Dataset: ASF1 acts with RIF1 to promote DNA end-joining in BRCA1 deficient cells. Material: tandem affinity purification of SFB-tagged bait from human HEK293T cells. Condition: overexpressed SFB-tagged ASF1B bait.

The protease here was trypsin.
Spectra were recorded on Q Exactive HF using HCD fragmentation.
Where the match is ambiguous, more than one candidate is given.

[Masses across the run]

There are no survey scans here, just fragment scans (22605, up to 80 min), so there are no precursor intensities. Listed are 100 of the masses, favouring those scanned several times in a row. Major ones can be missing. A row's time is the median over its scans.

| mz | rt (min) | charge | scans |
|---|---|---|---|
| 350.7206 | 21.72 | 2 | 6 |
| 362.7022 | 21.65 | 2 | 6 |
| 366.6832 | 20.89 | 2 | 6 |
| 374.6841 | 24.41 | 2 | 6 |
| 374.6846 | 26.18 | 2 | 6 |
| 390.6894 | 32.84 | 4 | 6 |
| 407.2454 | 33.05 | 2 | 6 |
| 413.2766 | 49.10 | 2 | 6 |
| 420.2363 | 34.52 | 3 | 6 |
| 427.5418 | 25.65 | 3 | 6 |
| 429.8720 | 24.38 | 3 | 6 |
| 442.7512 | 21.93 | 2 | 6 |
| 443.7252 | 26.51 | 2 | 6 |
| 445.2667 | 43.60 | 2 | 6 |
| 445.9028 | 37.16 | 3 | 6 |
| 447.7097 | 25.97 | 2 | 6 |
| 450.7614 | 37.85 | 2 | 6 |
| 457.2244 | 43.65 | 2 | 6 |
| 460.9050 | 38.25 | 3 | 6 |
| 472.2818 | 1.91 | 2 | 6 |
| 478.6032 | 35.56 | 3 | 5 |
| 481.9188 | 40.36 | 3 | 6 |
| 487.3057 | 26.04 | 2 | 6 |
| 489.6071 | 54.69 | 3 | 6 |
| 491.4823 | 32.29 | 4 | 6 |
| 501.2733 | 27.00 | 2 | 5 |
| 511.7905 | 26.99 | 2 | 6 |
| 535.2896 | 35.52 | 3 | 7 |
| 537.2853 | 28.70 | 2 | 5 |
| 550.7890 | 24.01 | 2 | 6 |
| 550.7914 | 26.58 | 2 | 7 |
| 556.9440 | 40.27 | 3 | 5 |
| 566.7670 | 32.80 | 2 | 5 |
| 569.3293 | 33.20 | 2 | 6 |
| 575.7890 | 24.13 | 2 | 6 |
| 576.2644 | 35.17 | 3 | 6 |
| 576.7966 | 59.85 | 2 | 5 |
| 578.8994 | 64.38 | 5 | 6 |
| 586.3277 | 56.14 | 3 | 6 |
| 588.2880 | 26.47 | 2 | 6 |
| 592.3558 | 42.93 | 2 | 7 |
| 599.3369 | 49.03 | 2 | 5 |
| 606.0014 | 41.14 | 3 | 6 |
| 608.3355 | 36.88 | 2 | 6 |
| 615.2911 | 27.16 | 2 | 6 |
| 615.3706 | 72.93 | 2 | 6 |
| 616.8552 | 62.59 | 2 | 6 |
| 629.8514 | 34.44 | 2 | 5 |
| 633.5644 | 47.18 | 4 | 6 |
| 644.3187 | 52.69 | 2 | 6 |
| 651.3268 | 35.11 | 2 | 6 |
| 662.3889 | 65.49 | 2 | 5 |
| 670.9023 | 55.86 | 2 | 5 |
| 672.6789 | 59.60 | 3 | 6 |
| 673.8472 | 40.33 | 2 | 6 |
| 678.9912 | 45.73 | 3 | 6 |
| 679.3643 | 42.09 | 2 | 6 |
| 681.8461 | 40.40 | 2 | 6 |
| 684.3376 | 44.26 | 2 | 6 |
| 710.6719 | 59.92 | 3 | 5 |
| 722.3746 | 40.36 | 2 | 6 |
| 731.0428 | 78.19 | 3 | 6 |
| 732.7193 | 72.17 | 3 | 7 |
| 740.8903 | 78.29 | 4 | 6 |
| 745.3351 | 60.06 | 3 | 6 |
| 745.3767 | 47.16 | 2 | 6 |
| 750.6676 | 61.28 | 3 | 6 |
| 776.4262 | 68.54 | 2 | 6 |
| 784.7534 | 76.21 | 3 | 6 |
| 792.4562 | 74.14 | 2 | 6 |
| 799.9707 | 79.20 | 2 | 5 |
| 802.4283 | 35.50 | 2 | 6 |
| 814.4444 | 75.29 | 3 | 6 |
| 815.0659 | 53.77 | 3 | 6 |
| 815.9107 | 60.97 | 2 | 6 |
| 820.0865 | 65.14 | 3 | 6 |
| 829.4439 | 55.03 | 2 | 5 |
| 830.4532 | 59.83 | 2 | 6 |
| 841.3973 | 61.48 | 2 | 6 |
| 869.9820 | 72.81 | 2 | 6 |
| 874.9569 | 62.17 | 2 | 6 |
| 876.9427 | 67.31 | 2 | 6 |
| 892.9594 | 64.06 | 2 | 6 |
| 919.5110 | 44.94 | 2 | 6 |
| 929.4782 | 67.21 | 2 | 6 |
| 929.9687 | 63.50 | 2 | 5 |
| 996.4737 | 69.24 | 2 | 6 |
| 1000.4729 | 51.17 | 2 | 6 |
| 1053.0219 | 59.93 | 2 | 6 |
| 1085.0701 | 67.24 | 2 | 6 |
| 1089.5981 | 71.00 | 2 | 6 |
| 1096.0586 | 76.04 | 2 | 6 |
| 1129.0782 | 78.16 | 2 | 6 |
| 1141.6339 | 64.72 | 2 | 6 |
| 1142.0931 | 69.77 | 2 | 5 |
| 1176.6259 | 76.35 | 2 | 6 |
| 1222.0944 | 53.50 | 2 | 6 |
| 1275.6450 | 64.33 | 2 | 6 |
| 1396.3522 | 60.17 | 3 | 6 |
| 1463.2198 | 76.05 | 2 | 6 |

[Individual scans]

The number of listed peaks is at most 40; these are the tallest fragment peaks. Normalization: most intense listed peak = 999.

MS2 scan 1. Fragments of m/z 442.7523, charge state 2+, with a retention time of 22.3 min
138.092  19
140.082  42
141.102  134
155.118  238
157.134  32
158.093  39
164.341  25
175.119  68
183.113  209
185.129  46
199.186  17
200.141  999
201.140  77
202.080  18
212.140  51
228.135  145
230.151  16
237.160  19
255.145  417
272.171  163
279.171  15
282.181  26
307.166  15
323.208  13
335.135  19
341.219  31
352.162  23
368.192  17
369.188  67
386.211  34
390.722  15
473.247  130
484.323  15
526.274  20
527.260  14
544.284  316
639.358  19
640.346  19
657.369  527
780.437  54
Assigned peaks: 157.134 is int LA-28 | 158.093 is y1-17 | 175.119 is y1 | 185.129 is int LA | 200.141 is a2 | 202.080 is int SN | 228.135 is b2 | 255.145 is y2-17 | 272.171 is y2 | 323.208 is b3-18 | 341.219 is b3 | 369.188 is y3-17 | 386.211 is y3 | 473.247 is y4 | 526.274 is y5-18 | 527.260 is y5-17 | 544.284 is y5 | 639.358 is y6-18 | 640.346 is y6-17 | 657.369 is y6
Top hit: NILASNPR [99%]
From: Histone chaperone ASF1B (ASF1B, Q9NVP2) (or a close relative)

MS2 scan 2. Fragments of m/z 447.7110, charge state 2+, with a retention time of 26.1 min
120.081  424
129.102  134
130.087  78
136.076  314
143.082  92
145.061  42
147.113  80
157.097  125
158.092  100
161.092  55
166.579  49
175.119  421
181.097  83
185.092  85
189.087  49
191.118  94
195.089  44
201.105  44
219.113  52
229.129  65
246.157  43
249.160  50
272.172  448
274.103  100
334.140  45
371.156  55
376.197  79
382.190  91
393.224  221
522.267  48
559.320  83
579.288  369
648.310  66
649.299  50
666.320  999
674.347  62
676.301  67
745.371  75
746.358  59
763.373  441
Assigned peaks: 120.081 is Imm-F | 145.061 is int SG | 157.097 is int PS-28 | 158.092 is y1-17 | 175.119 is y1 | 185.092 is int PS | 191.118 is int FA-28 | 201.105 is a2 | 219.113 is int FA | 229.129 is y2-17 | 246.157 is y2 | 274.103 is int SGE | 334.140 is int GEF | 371.156 is int PSGE | 376.197 is y3-17 | 382.190 is y7^2+ | 393.224 is y3 | 522.267 is y4 | 579.288 is y5 | 648.310 is y6-18 | 649.299 is y6-17 | 666.320 is y6 | 763.373 is y7
Top hit: MPSGEFAR [99%]
From: Proliferating cell nuclear antigen (PCNA, P12004)

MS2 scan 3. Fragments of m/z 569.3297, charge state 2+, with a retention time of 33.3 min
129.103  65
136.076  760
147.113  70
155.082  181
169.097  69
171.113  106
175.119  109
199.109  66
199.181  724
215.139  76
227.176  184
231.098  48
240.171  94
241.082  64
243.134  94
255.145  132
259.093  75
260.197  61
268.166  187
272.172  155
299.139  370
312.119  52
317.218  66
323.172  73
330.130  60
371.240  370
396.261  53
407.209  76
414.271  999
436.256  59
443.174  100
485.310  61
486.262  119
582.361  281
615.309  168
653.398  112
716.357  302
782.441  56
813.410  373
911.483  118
Assigned peaks: 129.103 is y1-18 | 147.113 is y1 | 199.181 is a2 | 227.176 is b2 | 260.197 is y2 | 268.166 is int PGI | 312.119 is int EEA-18 | 317.218 is y3 | 323.172 is int PAPG | 330.130 is int EEA | 396.261 is y4-18 | 414.271 is y4 | 436.256 is int PAPGI | 485.310 is y5 | 582.361 is y6 | 653.398 is y7 | 782.441 is y8 | 911.483 is y9
Top hit: IIEEAPAPGIK [99%]
From: Methylcrotonoyl-CoA carboxylase subunit alpha, mitochondrial (MCCC1, Q96RQ3)
Likely co-fragmented peptide: YYPTEDVPR [z=2] - 175.119 is y1 | 272.172 is y2 | 371.240 is y3 | 615.309 is y5 | 716.357 is y6 | 813.410 is y7

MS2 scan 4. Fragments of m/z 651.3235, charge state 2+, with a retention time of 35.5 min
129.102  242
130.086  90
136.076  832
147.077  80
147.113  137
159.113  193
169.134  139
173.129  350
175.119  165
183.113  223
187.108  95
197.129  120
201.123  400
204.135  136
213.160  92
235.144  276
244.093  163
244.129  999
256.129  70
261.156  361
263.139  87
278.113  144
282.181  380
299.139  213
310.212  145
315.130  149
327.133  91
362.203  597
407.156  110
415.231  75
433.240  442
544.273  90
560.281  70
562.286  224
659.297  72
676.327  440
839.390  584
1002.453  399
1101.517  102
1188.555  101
Assigned peaks: 129.102 is y1-18 | 130.086 is y1-17 | 136.076 is Imm-Y | 147.113 is y1 | 173.129 is a2 | 183.113 is b2-18 | 187.108 is y2-17 | 201.123 is b2 | 204.135 is y2 | 235.144 is int VY-28 | 244.093 is int NE | 244.129 is y3-17 | 261.156 is y3 | 263.139 is int VY | 278.113 is int YN | 282.181 is b3-18 | 299.139 is int YY-28 | 315.130 is int NEA | 327.133 is int YY | 362.203 is y4 | 407.156 is int YNE | 415.231 is y5-18 | 433.240 is y5 | 544.273 is y6-18 | 562.286 is y6 | 659.297 is y7-17 | 676.327 is y7 | 839.390 is y8 | 1002.453 is y9 | 1101.517 is y10 | 1188.555 is y11
Top hit: ISVYYNEATGGK [99%]
From: Tubulin beta chain (TUBB, P07437)

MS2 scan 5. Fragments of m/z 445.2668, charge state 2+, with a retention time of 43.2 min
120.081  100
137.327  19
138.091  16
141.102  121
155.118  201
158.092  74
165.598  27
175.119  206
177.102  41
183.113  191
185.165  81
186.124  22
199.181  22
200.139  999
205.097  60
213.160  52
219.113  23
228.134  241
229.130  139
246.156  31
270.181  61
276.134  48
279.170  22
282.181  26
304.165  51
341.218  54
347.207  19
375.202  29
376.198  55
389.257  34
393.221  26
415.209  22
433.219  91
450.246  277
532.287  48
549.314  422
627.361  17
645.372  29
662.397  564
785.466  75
Assigned peaks: 120.081 is Imm-F | 158.092 is y1-17 | 175.119 is y1 | 177.102 is int GF-28 | 185.165 is int IV-28 | 200.139 is a2 | 205.097 is int GF | 213.160 is int IV | 219.113 is int FA | 228.134 is b2 | 229.130 is y2-17 | 246.156 is y2 | 270.181 is int IVG | 276.134 is int GFA | 304.165 is int VGF | 341.218 is b3 | 375.202 is int VGFA | 376.198 is y3-17 | 393.221 is y3 | 433.219 is y4-17 | 450.246 is y4 | 532.287 is y5-17 | 549.314 is y5 | 645.372 is y6-17 | 662.397 is y6
Top hit: NIIVGFAR [99%]
From: Propionyl-CoA carboxylase beta chain, mitochondrial (PCCB, P05166)

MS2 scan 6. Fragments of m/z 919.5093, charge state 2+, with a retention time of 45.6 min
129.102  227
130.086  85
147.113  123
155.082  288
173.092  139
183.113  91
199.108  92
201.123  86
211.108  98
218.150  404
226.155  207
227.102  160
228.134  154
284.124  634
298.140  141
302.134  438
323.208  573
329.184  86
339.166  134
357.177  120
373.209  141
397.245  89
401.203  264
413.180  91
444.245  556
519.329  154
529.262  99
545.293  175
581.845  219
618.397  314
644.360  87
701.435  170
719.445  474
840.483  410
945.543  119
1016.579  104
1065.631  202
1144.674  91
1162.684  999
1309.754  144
Assigned peaks: 129.102 is y1-18 | 130.086 is y1-17 | 147.113 is y1 | 155.082 is b2-18 | 173.092 is b2 | 199.108 is int TP | 201.123 is y2-17 | 218.150 is y2 | 226.155 is int PK | 227.102 is int PE | 228.134 is int VQ | 284.124 is b3-18 | 298.140 is int PEA | 302.134 is b3 | 323.208 is int PPK | 329.184 is y3-18 | 339.166 is int EVQ-18 | 357.177 is int EVQ | 373.209 is a4 | 397.245 is int PVVT | 401.203 is b4 | 444.245 is y4 | 519.329 is int PPKPV | 529.262 is b5 | 545.293 is y5 | 581.845 is y11^2+ | 618.397 is int PPKPVV | 644.360 is y6 | 840.483 is y8 | 1065.631 is y10 | 1144.674 is y11-18 | 1162.684 is y11 | 1309.754 is y12
Top hit: ATEVQFPPKPVVTPEAK [99%]
From: Serine/threonine-protein kinase tousled-like 2 (TLK2, Q86UE8)

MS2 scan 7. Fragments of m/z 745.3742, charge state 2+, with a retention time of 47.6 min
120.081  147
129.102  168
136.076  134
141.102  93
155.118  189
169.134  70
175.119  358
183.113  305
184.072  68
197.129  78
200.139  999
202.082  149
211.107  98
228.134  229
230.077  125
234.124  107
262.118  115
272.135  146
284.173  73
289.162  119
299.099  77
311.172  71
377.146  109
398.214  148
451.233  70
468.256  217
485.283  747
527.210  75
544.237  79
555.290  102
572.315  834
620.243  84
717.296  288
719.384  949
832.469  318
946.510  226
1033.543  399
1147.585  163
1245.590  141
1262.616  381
Assigned peaks: 120.081 is Imm-F | 169.134 is int PV-28 | 175.119 is y1 | 184.072 is int NS-18 | 197.129 is int PV | 200.139 is a2 | 202.082 is int NS | 211.107 is b2-17 | 228.134 is b2 | 230.077 is int N[Deamidated]N | 272.135 is y2-17 | 289.162 is y2 | 311.172 is int PVN | 468.256 is y4-17 | 485.283 is y4 | 527.210 is b5-17 | 544.237 is b5 | 555.290 is y5-17 | 572.315 is y5 | 719.384 is y6 | 832.469 is y7 | 946.510 is y8 | 1033.543 is y9 | 1147.585 is y10 | 1245.590 is y11-17 | 1262.616 is y11
Top hit: NLN[Deamidated]NSNLFSPVNR [98%]
From: Nuclear pore complex protein Nup98-Nup96 (NUP98, P52948)

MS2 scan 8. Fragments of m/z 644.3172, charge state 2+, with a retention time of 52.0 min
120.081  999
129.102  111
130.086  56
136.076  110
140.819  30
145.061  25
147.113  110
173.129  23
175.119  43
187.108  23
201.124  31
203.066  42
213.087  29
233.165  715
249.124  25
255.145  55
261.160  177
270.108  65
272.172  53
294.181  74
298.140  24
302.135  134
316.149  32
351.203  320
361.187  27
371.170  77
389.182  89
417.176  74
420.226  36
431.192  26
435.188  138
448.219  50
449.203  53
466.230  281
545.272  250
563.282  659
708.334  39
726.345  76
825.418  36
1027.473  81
Assigned peaks: 120.081 is Imm-F | 129.102 is y1-18 | 130.086 is y1-17 | 136.076 is Imm-Y | 147.113 is y1 | 173.129 is int LS-28 | 201.124 is int LS | 203.066 is int SD | 213.087 is int PD | 233.165 is a2 | 261.160 is b2 | 270.108 is int PDG | 294.181 is y2 | 298.140 is int LSD-18 | 302.135 is int SDV | 316.149 is int LSD | 351.203 is y3 | 417.176 is int PDGF | 448.219 is y4-18 | 449.203 is y4-17 | 466.230 is y4 | 545.272 is y5-18 | 563.282 is y5 | 708.334 is y6-18 | 726.345 is y6 | 825.418 is y7 | 1027.473 is y9
Top hit: FLSDVYPDGFK [99%]
From: Propionyl-CoA carboxylase alpha chain, mitochondrial (PCCA, P05165)

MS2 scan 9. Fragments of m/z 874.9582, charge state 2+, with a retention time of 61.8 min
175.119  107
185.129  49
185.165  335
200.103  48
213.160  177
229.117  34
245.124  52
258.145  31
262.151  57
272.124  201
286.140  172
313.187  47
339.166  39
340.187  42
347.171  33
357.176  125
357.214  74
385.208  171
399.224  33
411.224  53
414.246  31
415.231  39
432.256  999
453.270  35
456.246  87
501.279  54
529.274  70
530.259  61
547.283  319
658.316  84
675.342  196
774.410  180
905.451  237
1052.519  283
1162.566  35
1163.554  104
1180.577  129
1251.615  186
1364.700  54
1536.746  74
Assigned peaks: 175.119 is y1 | 185.129 is int LA | 185.165 is a2 | 200.103 is int AQ | 213.160 is b2 | 229.117 is int DL | 245.124 is y2-17 | 258.145 is int GLS | 262.151 is y2 | 272.124 is int VGD | 286.140 is int GDL | 313.187 is int LAQ | 347.171 is int AQF | 357.176 is int GDLA | 357.214 is a4 | 385.208 is b4 | 414.246 is y4-18 | 415.231 is y4-17 | 432.256 is y4 | 529.274 is y5-18 | 530.259 is y5-17 | 547.283 is y5 | 658.316 is y6-17 | 675.342 is y6 | 774.410 is y7 | 905.451 is y8 | 1052.519 is y9 | 1162.566 is y10-18 | 1163.554 is y10-17 | 1180.577 is y10 | 1251.615 is y11 | 1364.700 is y12 | 1536.746 is y14
Top hit: IVGDLAQFMVQN[Deamidated]GLSR [99%]
From: Pyruvate carboxylase, mitochondrial (PC, P11498)

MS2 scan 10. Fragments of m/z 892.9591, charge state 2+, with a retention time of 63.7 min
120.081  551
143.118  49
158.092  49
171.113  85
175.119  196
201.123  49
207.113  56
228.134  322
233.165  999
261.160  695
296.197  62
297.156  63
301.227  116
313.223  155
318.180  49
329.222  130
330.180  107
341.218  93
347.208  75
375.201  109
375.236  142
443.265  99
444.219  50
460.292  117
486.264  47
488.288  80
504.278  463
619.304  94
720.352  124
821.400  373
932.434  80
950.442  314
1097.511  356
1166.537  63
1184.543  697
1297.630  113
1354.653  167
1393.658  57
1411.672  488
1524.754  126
Assigned peaks: 120.081 is Imm-F | 143.118 is int IG-28 | 158.092 is y1-17 | 171.113 is int IG | 175.119 is y1 | 201.123 is int LS | 228.134 is int IGG | 233.165 is a2 | 261.160 is b2 | 318.180 is int FIG | 341.218 is int IGGL | 375.201 is int FIGG | 375.236 is y3 | 460.292 is a5 | 486.264 is y4-18 | 488.288 is b5 | 504.278 is y4 | 619.304 is y5 | 720.352 is y6 | 821.400 is y7 | 932.434 is y8-18 | 950.442 is y8 | 1097.511 is y9 | 1166.537 is y10-18 | 1184.543 is y10 | 1297.630 is y11 | 1354.653 is y12 | 1393.658 is y13-18 | 1411.672 is y13 | 1524.754 is y14
Top hit: LFIGGLSFETTDESLR [99%]
From: Heterogeneous nuclear ribonucleoprotein A1 (HNRNPA1, P09651) (or a close relative)

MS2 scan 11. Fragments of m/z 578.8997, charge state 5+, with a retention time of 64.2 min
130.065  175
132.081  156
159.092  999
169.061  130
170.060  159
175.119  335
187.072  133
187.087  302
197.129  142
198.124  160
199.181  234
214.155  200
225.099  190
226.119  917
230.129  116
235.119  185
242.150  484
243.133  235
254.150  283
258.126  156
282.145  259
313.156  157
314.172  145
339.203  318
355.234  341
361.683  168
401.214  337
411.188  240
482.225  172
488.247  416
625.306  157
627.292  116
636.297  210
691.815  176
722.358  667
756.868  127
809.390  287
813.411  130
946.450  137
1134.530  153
Assigned peaks: 159.092 is Imm-W | 169.061 is b2-18 | 175.119 is y1 | 187.072 is b2 | 198.124 is int PQ-28 | 214.155 is int QL-28 | 225.099 is int HS | 226.119 is int PQ | 230.129 is int AW-28 | 235.119 is int PH | 242.150 is int QL | 243.133 is int LE | 258.126 is int AW | 282.145 is b3-18 | 313.156 is y5^2+ | 314.172 is int LEA | 339.203 is int PQL | 355.234 is int QLL | 361.683 is y6^2+ | 401.214 is y3 | 411.188 is b4-18 | 482.225 is b5-18 | 488.247 is y4 | 625.306 is y5 | 627.292 is y11-18^2+ | 636.297 is y11^2+ | 691.815 is y12-17^2+ | 722.358 is y6 | 756.868 is y13^2+ | 809.390 is y7 | 813.411 is y14^2+ | 946.450 is y8 | 1134.530 is y10
Top hit: EGLEAWPQLLQLLQHSTHSPHSPER [99%]
From: Importin-4 (IPO4, Q8TEX9)

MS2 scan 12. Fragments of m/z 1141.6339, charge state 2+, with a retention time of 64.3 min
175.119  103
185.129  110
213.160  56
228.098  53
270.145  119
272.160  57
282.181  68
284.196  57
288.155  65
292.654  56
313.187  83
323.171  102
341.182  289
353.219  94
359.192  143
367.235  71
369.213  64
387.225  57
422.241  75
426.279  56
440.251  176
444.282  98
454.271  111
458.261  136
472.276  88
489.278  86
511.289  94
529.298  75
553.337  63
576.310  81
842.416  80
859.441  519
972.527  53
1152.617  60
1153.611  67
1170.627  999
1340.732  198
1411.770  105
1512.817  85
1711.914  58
Assigned peaks: 175.119 is y1 | 185.129 is b2 | 213.160 is int IV | 270.145 is int SSI-18 | 272.160 is b3 | 284.196 is int IVA | 288.155 is int SSI | 341.182 is b4-18 | 359.192 is b4 | 369.213 is int GIPT | 387.225 is int SSIV | 444.282 is a5 | 454.271 is b5-18 | 472.276 is b5 | 489.278 is y5 | 553.337 is b6-18 | 576.310 is y6 | 842.416 is y8-17 | 859.441 is y8 | 972.527 is y9 | 1152.617 is y11-18 | 1153.611 is y11-18 13C | 1170.627 is y11 | 1340.732 is y13 | 1411.770 is y14 | 1512.817 is y15 | 1711.914 is y17
Top hit: IASSIVAQTAGIPTLPWSGSGLR [99%]
From: Acetyl-CoA carboxylase 1 (ACACA, Q13085)

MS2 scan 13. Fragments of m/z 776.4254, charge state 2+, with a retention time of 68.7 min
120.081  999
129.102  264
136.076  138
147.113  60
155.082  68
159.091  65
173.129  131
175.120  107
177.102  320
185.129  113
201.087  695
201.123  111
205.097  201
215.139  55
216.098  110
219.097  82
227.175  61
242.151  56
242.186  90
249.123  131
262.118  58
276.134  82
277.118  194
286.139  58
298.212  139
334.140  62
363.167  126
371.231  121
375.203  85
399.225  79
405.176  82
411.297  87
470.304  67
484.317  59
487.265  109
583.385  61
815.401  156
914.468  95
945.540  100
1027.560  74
Assigned peaks: 120.081 is Imm-F | 201.087 is y2-18 | 219.097 is y2 | 242.151 is int LAG | 242.186 is b2 | 276.134 is int AGF | 334.140 is int GFE | 363.167 is int TNF | 371.231 is b3 | 375.203 is int NFL | 405.176 is y4-18 | 484.317 is b4 | 583.385 is b5 | 945.540 is b8
Top hit: LKEIVTNFLAGFEA [90%]
From: ATP synthase F(1) complex subunit alpha, mitochondrial (ATP5F1A, P25705)

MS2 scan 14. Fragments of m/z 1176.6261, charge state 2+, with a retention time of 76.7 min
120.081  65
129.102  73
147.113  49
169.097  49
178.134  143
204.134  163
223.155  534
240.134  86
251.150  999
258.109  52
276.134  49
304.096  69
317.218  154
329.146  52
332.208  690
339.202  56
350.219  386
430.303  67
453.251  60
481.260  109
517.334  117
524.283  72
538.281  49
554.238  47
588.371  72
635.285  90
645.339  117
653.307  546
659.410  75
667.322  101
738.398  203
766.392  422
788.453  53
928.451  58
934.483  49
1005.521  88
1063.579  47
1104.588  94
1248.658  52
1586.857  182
Assigned peaks: 120.081 is Imm-F | 129.102 is y1-18 | 147.113 is y1 | 169.097 is int PA | 204.134 is y2 | 223.155 is a2 | 240.134 is int PAA | 251.150 is b2 | 258.109 is int QE | 276.134 is int FQ | 304.096 is int MGD | 317.218 is y3 | 329.146 is int QEA | 332.208 is b3-18 | 339.202 is int PAAV | 350.219 is b3 | 430.303 is y4 | 481.260 is b4 | 517.334 is y5 | 524.283 is int PAAVNA | 538.281 is b5 | 588.371 is y6 | 645.339 is b13^2+ | 653.307 is b6 | 659.410 is y7 | 738.398 is a7 | 766.392 is b7 | 788.453 is y8 | 934.483 is b9 | 1005.521 is b10 | 1063.579 is y10 | 1104.588 is b11 | 1248.658 is y12 | 1586.857 is y16
Top hit: HLVMGDIPAAVNAFQEAASLLGK [99%]
From: Nuclear autoantigenic sperm protein (NASP, P49321)

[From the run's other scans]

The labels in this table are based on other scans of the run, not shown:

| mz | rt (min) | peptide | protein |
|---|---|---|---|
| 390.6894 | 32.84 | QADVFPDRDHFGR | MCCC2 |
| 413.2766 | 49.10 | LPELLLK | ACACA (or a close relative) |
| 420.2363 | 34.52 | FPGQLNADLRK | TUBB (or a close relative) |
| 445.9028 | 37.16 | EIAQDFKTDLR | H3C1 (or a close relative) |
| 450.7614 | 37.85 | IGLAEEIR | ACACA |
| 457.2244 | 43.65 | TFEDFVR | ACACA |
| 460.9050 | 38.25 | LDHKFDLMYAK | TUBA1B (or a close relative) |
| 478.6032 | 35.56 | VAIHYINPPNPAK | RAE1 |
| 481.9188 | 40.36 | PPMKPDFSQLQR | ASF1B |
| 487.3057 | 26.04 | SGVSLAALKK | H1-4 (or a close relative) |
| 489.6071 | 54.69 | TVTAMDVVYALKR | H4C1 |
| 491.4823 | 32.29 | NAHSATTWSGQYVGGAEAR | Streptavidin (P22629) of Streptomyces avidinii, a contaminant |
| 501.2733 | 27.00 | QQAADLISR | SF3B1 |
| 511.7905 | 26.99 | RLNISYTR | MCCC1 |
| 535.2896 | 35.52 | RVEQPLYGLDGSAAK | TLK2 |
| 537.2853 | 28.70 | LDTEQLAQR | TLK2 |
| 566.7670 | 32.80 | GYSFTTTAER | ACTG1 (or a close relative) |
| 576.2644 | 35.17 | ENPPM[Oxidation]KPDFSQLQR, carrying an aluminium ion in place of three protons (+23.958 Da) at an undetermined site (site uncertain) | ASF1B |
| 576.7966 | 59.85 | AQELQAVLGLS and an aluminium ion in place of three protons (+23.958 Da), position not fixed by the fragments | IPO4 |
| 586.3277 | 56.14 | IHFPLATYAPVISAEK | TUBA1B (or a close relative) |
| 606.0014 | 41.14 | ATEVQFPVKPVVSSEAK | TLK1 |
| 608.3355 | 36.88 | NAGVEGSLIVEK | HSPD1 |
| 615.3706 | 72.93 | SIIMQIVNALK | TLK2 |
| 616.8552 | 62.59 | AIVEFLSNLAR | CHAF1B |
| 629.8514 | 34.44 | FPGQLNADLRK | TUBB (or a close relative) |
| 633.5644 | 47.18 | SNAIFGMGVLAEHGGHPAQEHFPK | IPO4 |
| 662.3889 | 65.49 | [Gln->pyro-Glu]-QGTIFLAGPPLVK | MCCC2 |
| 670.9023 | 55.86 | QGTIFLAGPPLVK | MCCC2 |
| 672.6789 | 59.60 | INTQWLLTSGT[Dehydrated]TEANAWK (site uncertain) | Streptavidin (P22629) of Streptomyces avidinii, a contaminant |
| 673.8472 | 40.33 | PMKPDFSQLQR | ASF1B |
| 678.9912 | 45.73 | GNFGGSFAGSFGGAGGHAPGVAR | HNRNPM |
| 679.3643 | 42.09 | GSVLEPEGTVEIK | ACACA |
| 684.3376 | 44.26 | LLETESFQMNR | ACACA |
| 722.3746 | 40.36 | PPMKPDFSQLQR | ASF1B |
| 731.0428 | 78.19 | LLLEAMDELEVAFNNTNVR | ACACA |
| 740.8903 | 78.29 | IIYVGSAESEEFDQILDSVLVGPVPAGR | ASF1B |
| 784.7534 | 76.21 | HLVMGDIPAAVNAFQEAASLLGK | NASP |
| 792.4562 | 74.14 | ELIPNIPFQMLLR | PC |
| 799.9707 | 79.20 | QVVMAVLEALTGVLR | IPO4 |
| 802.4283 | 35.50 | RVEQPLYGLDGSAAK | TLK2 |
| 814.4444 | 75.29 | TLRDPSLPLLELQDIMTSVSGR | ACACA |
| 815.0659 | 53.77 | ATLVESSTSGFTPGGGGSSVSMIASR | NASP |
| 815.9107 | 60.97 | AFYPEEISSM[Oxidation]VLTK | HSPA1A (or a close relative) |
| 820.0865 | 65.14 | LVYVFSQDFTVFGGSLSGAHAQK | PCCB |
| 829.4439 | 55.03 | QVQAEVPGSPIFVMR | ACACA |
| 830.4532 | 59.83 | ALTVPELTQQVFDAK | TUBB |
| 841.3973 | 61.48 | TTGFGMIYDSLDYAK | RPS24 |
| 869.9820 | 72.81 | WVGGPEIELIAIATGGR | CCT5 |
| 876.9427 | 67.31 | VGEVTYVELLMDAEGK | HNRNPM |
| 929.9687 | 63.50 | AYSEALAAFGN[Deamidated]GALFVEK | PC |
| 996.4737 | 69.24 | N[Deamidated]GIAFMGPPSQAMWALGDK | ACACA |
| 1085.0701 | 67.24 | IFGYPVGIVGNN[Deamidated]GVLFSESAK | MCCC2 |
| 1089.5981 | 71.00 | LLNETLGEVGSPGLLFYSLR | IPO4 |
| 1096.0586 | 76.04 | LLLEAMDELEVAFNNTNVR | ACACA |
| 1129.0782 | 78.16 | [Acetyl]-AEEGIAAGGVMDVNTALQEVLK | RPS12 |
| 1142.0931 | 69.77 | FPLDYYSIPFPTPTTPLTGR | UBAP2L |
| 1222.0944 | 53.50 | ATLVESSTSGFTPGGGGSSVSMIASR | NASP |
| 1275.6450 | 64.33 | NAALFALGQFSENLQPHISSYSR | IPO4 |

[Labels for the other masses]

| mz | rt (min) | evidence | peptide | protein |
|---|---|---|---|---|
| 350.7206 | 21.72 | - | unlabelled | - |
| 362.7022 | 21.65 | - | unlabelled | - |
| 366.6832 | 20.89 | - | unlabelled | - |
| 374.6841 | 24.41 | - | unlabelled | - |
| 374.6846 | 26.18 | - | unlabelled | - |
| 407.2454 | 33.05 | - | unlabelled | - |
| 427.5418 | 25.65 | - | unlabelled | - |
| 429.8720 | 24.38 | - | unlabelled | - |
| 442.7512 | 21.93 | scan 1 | NILASNPR | ASF1B (or a close relative) |
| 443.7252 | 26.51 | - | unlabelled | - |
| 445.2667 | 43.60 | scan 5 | NIIVGFAR | PCCB |
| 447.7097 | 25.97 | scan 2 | MPSGEFAR | PCNA |
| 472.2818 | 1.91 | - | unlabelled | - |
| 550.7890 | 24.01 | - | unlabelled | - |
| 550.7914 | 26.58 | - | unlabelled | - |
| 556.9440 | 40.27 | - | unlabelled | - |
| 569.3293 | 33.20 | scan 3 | IIEEAPAPGIK | MCCC1 |
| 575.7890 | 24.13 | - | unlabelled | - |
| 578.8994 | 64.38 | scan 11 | EGLEAWPQLLQLLQHSTHSPHSPER | IPO4 |
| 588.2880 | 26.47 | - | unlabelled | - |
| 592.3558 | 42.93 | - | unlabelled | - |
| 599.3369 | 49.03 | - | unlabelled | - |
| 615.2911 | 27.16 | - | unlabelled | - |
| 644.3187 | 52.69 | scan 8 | FLSDVYPDGFK | PCCA |
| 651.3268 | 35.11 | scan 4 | ISVYYNEATGGK | TUBB |
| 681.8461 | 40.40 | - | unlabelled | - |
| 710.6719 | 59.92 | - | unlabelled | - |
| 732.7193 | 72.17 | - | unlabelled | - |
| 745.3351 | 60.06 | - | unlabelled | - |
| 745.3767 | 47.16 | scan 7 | NLN[Deamidated]NSNLFSPVNR | NUP98 |
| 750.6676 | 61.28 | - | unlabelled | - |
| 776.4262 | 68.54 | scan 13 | LKEIVTNFLAGFEA | ATP5F1A |
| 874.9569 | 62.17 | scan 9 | IVGDLAQFMVQN[Deamidated]GLSR | PC |
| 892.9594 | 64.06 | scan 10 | LFIGGLSFETTDESLR | HNRNPA1 (or a close relative) |
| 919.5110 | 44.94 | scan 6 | ATEVQFPPKPVVTPEAK | TLK2 |
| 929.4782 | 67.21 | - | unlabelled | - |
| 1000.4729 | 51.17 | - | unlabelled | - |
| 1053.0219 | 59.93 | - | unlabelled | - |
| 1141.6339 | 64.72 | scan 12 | IASSIVAQTAGIPTLPWSGSGLR | ACACA |
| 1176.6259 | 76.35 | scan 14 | HLVMGDIPAAVNAFQEAASLLGK | NASP |
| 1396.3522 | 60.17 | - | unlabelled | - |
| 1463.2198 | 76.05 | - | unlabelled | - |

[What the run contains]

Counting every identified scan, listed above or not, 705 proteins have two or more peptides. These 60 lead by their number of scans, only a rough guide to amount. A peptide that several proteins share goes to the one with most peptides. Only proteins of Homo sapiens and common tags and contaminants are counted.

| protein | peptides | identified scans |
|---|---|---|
| Streptavidin (P22629, Streptomyces avidinii), a common contaminant | 34 | 1531 |
| Acetyl-CoA carboxylase 1 (ACACA, Q13085) | 154 | 1094 |
| Importin-4 (IPO4, Q8TEX9) | 65 | 604 |
| Pyruvate carboxylase, mitochondrial (PC, P11498) | 57 | 296 |
| Histone chaperone ASF1B (ASF1B, Q9NVP2) | 21 | 281 |
| Methylcrotonoyl-CoA carboxylase beta chain, mitochondrial (MCCC2, Q9HCC0) | 33 | 242 |
| Serine/threonine-protein kinase tousled-like 2 (TLK2, Q86UE8) | 34 | 213 |
| Propionyl-CoA carboxylase alpha chain, mitochondrial (PCCA, P05165) | 44 | 206 |
| Methylcrotonoyl-CoA carboxylase subunit alpha, mitochondrial (MCCC1, Q96RQ3) | 26 | 202 |
| Tubulin beta chain (TUBB, P07437) | 22 | 202 |
| Heterogeneous nuclear ribonucleoprotein M (HNRNPM, P52272) | 34 | 187 |
| Histone H4 (H4C1, P62805) | 17 | 165 |
| Tubulin alpha-1B chain (TUBA1B, P68363) (or a close relative) | 19 | 158 |
| Protein diaphanous homolog 1 (DIAPH1, O60610) | 44 | 146 |
| Propionyl-CoA carboxylase beta chain, mitochondrial (PCCB, P05166) | 23 | 139 |
| Probable helicase with zinc finger domain (HELZ, P42694) | 53 | 131 |
| Nuclear autoantigenic sperm protein (NASP, P49321) | 18 | 127 |
| Nuclear pore complex protein Nup214 (NUP214, P35658) | 46 | 113 |
| ATP synthase F(1) complex subunit alpha, mitochondrial (ATP5F1A, P25705) | 27 | 106 |
| ADP/ATP translocase 2 (SLC25A5, P05141) | 16 | 103 |
| Elongation factor 1-alpha 1 (EEF1A1, P68104) (or a close relative) | 20 | 90 |
| Heat shock 70 kDa protein 1A (HSPA1A, P0DMV8) | 21 | 83 |
| Chromatin assembly factor 1 subunit B (CHAF1B, Q13112) | 18 | 81 |
| Heat shock cognate 71 kDa protein (HSPA8, P11142) | 21 | 80 |
| 60 kDa heat shock protein, mitochondrial (HSPD1, P10809) | 25 | 79 |
| Actin, cytoplasmic 2 (ACTG1, P63261) (or a close relative) | 19 | 77 |
| Telomere-associated protein RIF1 (RIF1, Q5UIP0) | 41 | 74 |
| Serine/threonine-protein kinase tousled-like 1 (TLK1, Q9UKI8) | 17 | 73 |
| Chromatin assembly factor 1 subunit A (CHAF1A, Q13111) | 23 | 72 |
| T-complex protein 1 subunit epsilon (CCT5, P48643) | 22 | 67 |
| DNA-dependent protein kinase catalytic subunit (PRKDC, P78527) | 52 | 66 |
| Ubinuclein-2 (UBN2, Q6ZU65) | 27 | 65 |
| Codanin-1 (CDAN1, Q8IWY9) | 28 | 64 |
| Histone-binding protein RBBP7 (RBBP7, Q16576) | 14 | 64 |
| C-1-tetrahydrofolate synthase, cytoplasmic (MTHFD1, P11586) | 34 | 61 |
| T-complex protein 1 subunit alpha (TCP1, P17987) | 21 | 58 |
| Small ribosomal subunit protein uS3 (RPS3, P23396) | 22 | 55 |
| Lipoamide acyltransferase component of branched-chain alpha-keto acid dehydrogenase complex, mitochondrial (DBT, P11182) | 13 | 52 |
| Acetyl-CoA carboxylase 2 (ACACB, O00763) | 34 | 50 |
| Pumilio homolog 1 (PUM1, Q14671) | 21 | 49 |
| Heterogeneous nuclear ribonucleoprotein U (HNRNPU, Q00839) | 19 | 47 |
| Nuclear pore complex protein Nup98-Nup96 (NUP98, P52948) | 15 | 47 |
| Ubiquitin-associated protein 2-like (UBAP2L, Q14157) | 14 | 47 |
| Histone H3.1 (H3C1, P68431) (or a close relative) | 7 | 47 |
| Histone acetyltransferase type B catalytic subunit (HAT1, O14929) | 12 | 45 |
| DNA replication licensing factor MCM7 (MCM7, P33993) | 22 | 44 |
| mRNA export factor RAE1 (RAE1, P78406) | 11 | 44 |
| Nucleolin (NCL, P19338) | 21 | 43 |
| Alpha-enolase (ENO1, P06733) | 14 | 43 |
| GRB10-interacting GYF protein 2 (GIGYF2, Q6Y7W6) | 22 | 42 |
| Elongation factor Tu, mitochondrial (TUFM, P49411) | 19 | 41 |
| Nucleolar RNA helicase 2 (DDX21, Q9NR30) | 17 | 41 |
| Ankyrin repeat and KH domain-containing protein 1 (ANKHD1, Q8IWZ3) | 26 | 38 |
| ATP-dependent RNA helicase A (DHX9, Q08211) | 20 | 38 |
| Protein HIRA (HIRA, P54198) | 17 | 38 |
| Small ribosomal subunit protein eS4, X isoform (RPS4X, P62701) | 14 | 38 |
| Nuclear pore complex protein Nup88 (NUP88, Q99567) | 16 | 36 |
| Small ribosomal subunit protein eS12 (RPS12, P25398) | 5 | 36 |
| Glycine--tRNA ligase (GARS1, P41250) | 16 | 34 |
| Phenylalanine--tRNA ligase alpha subunit (FARSA, Q9Y285) | 16 | 33 |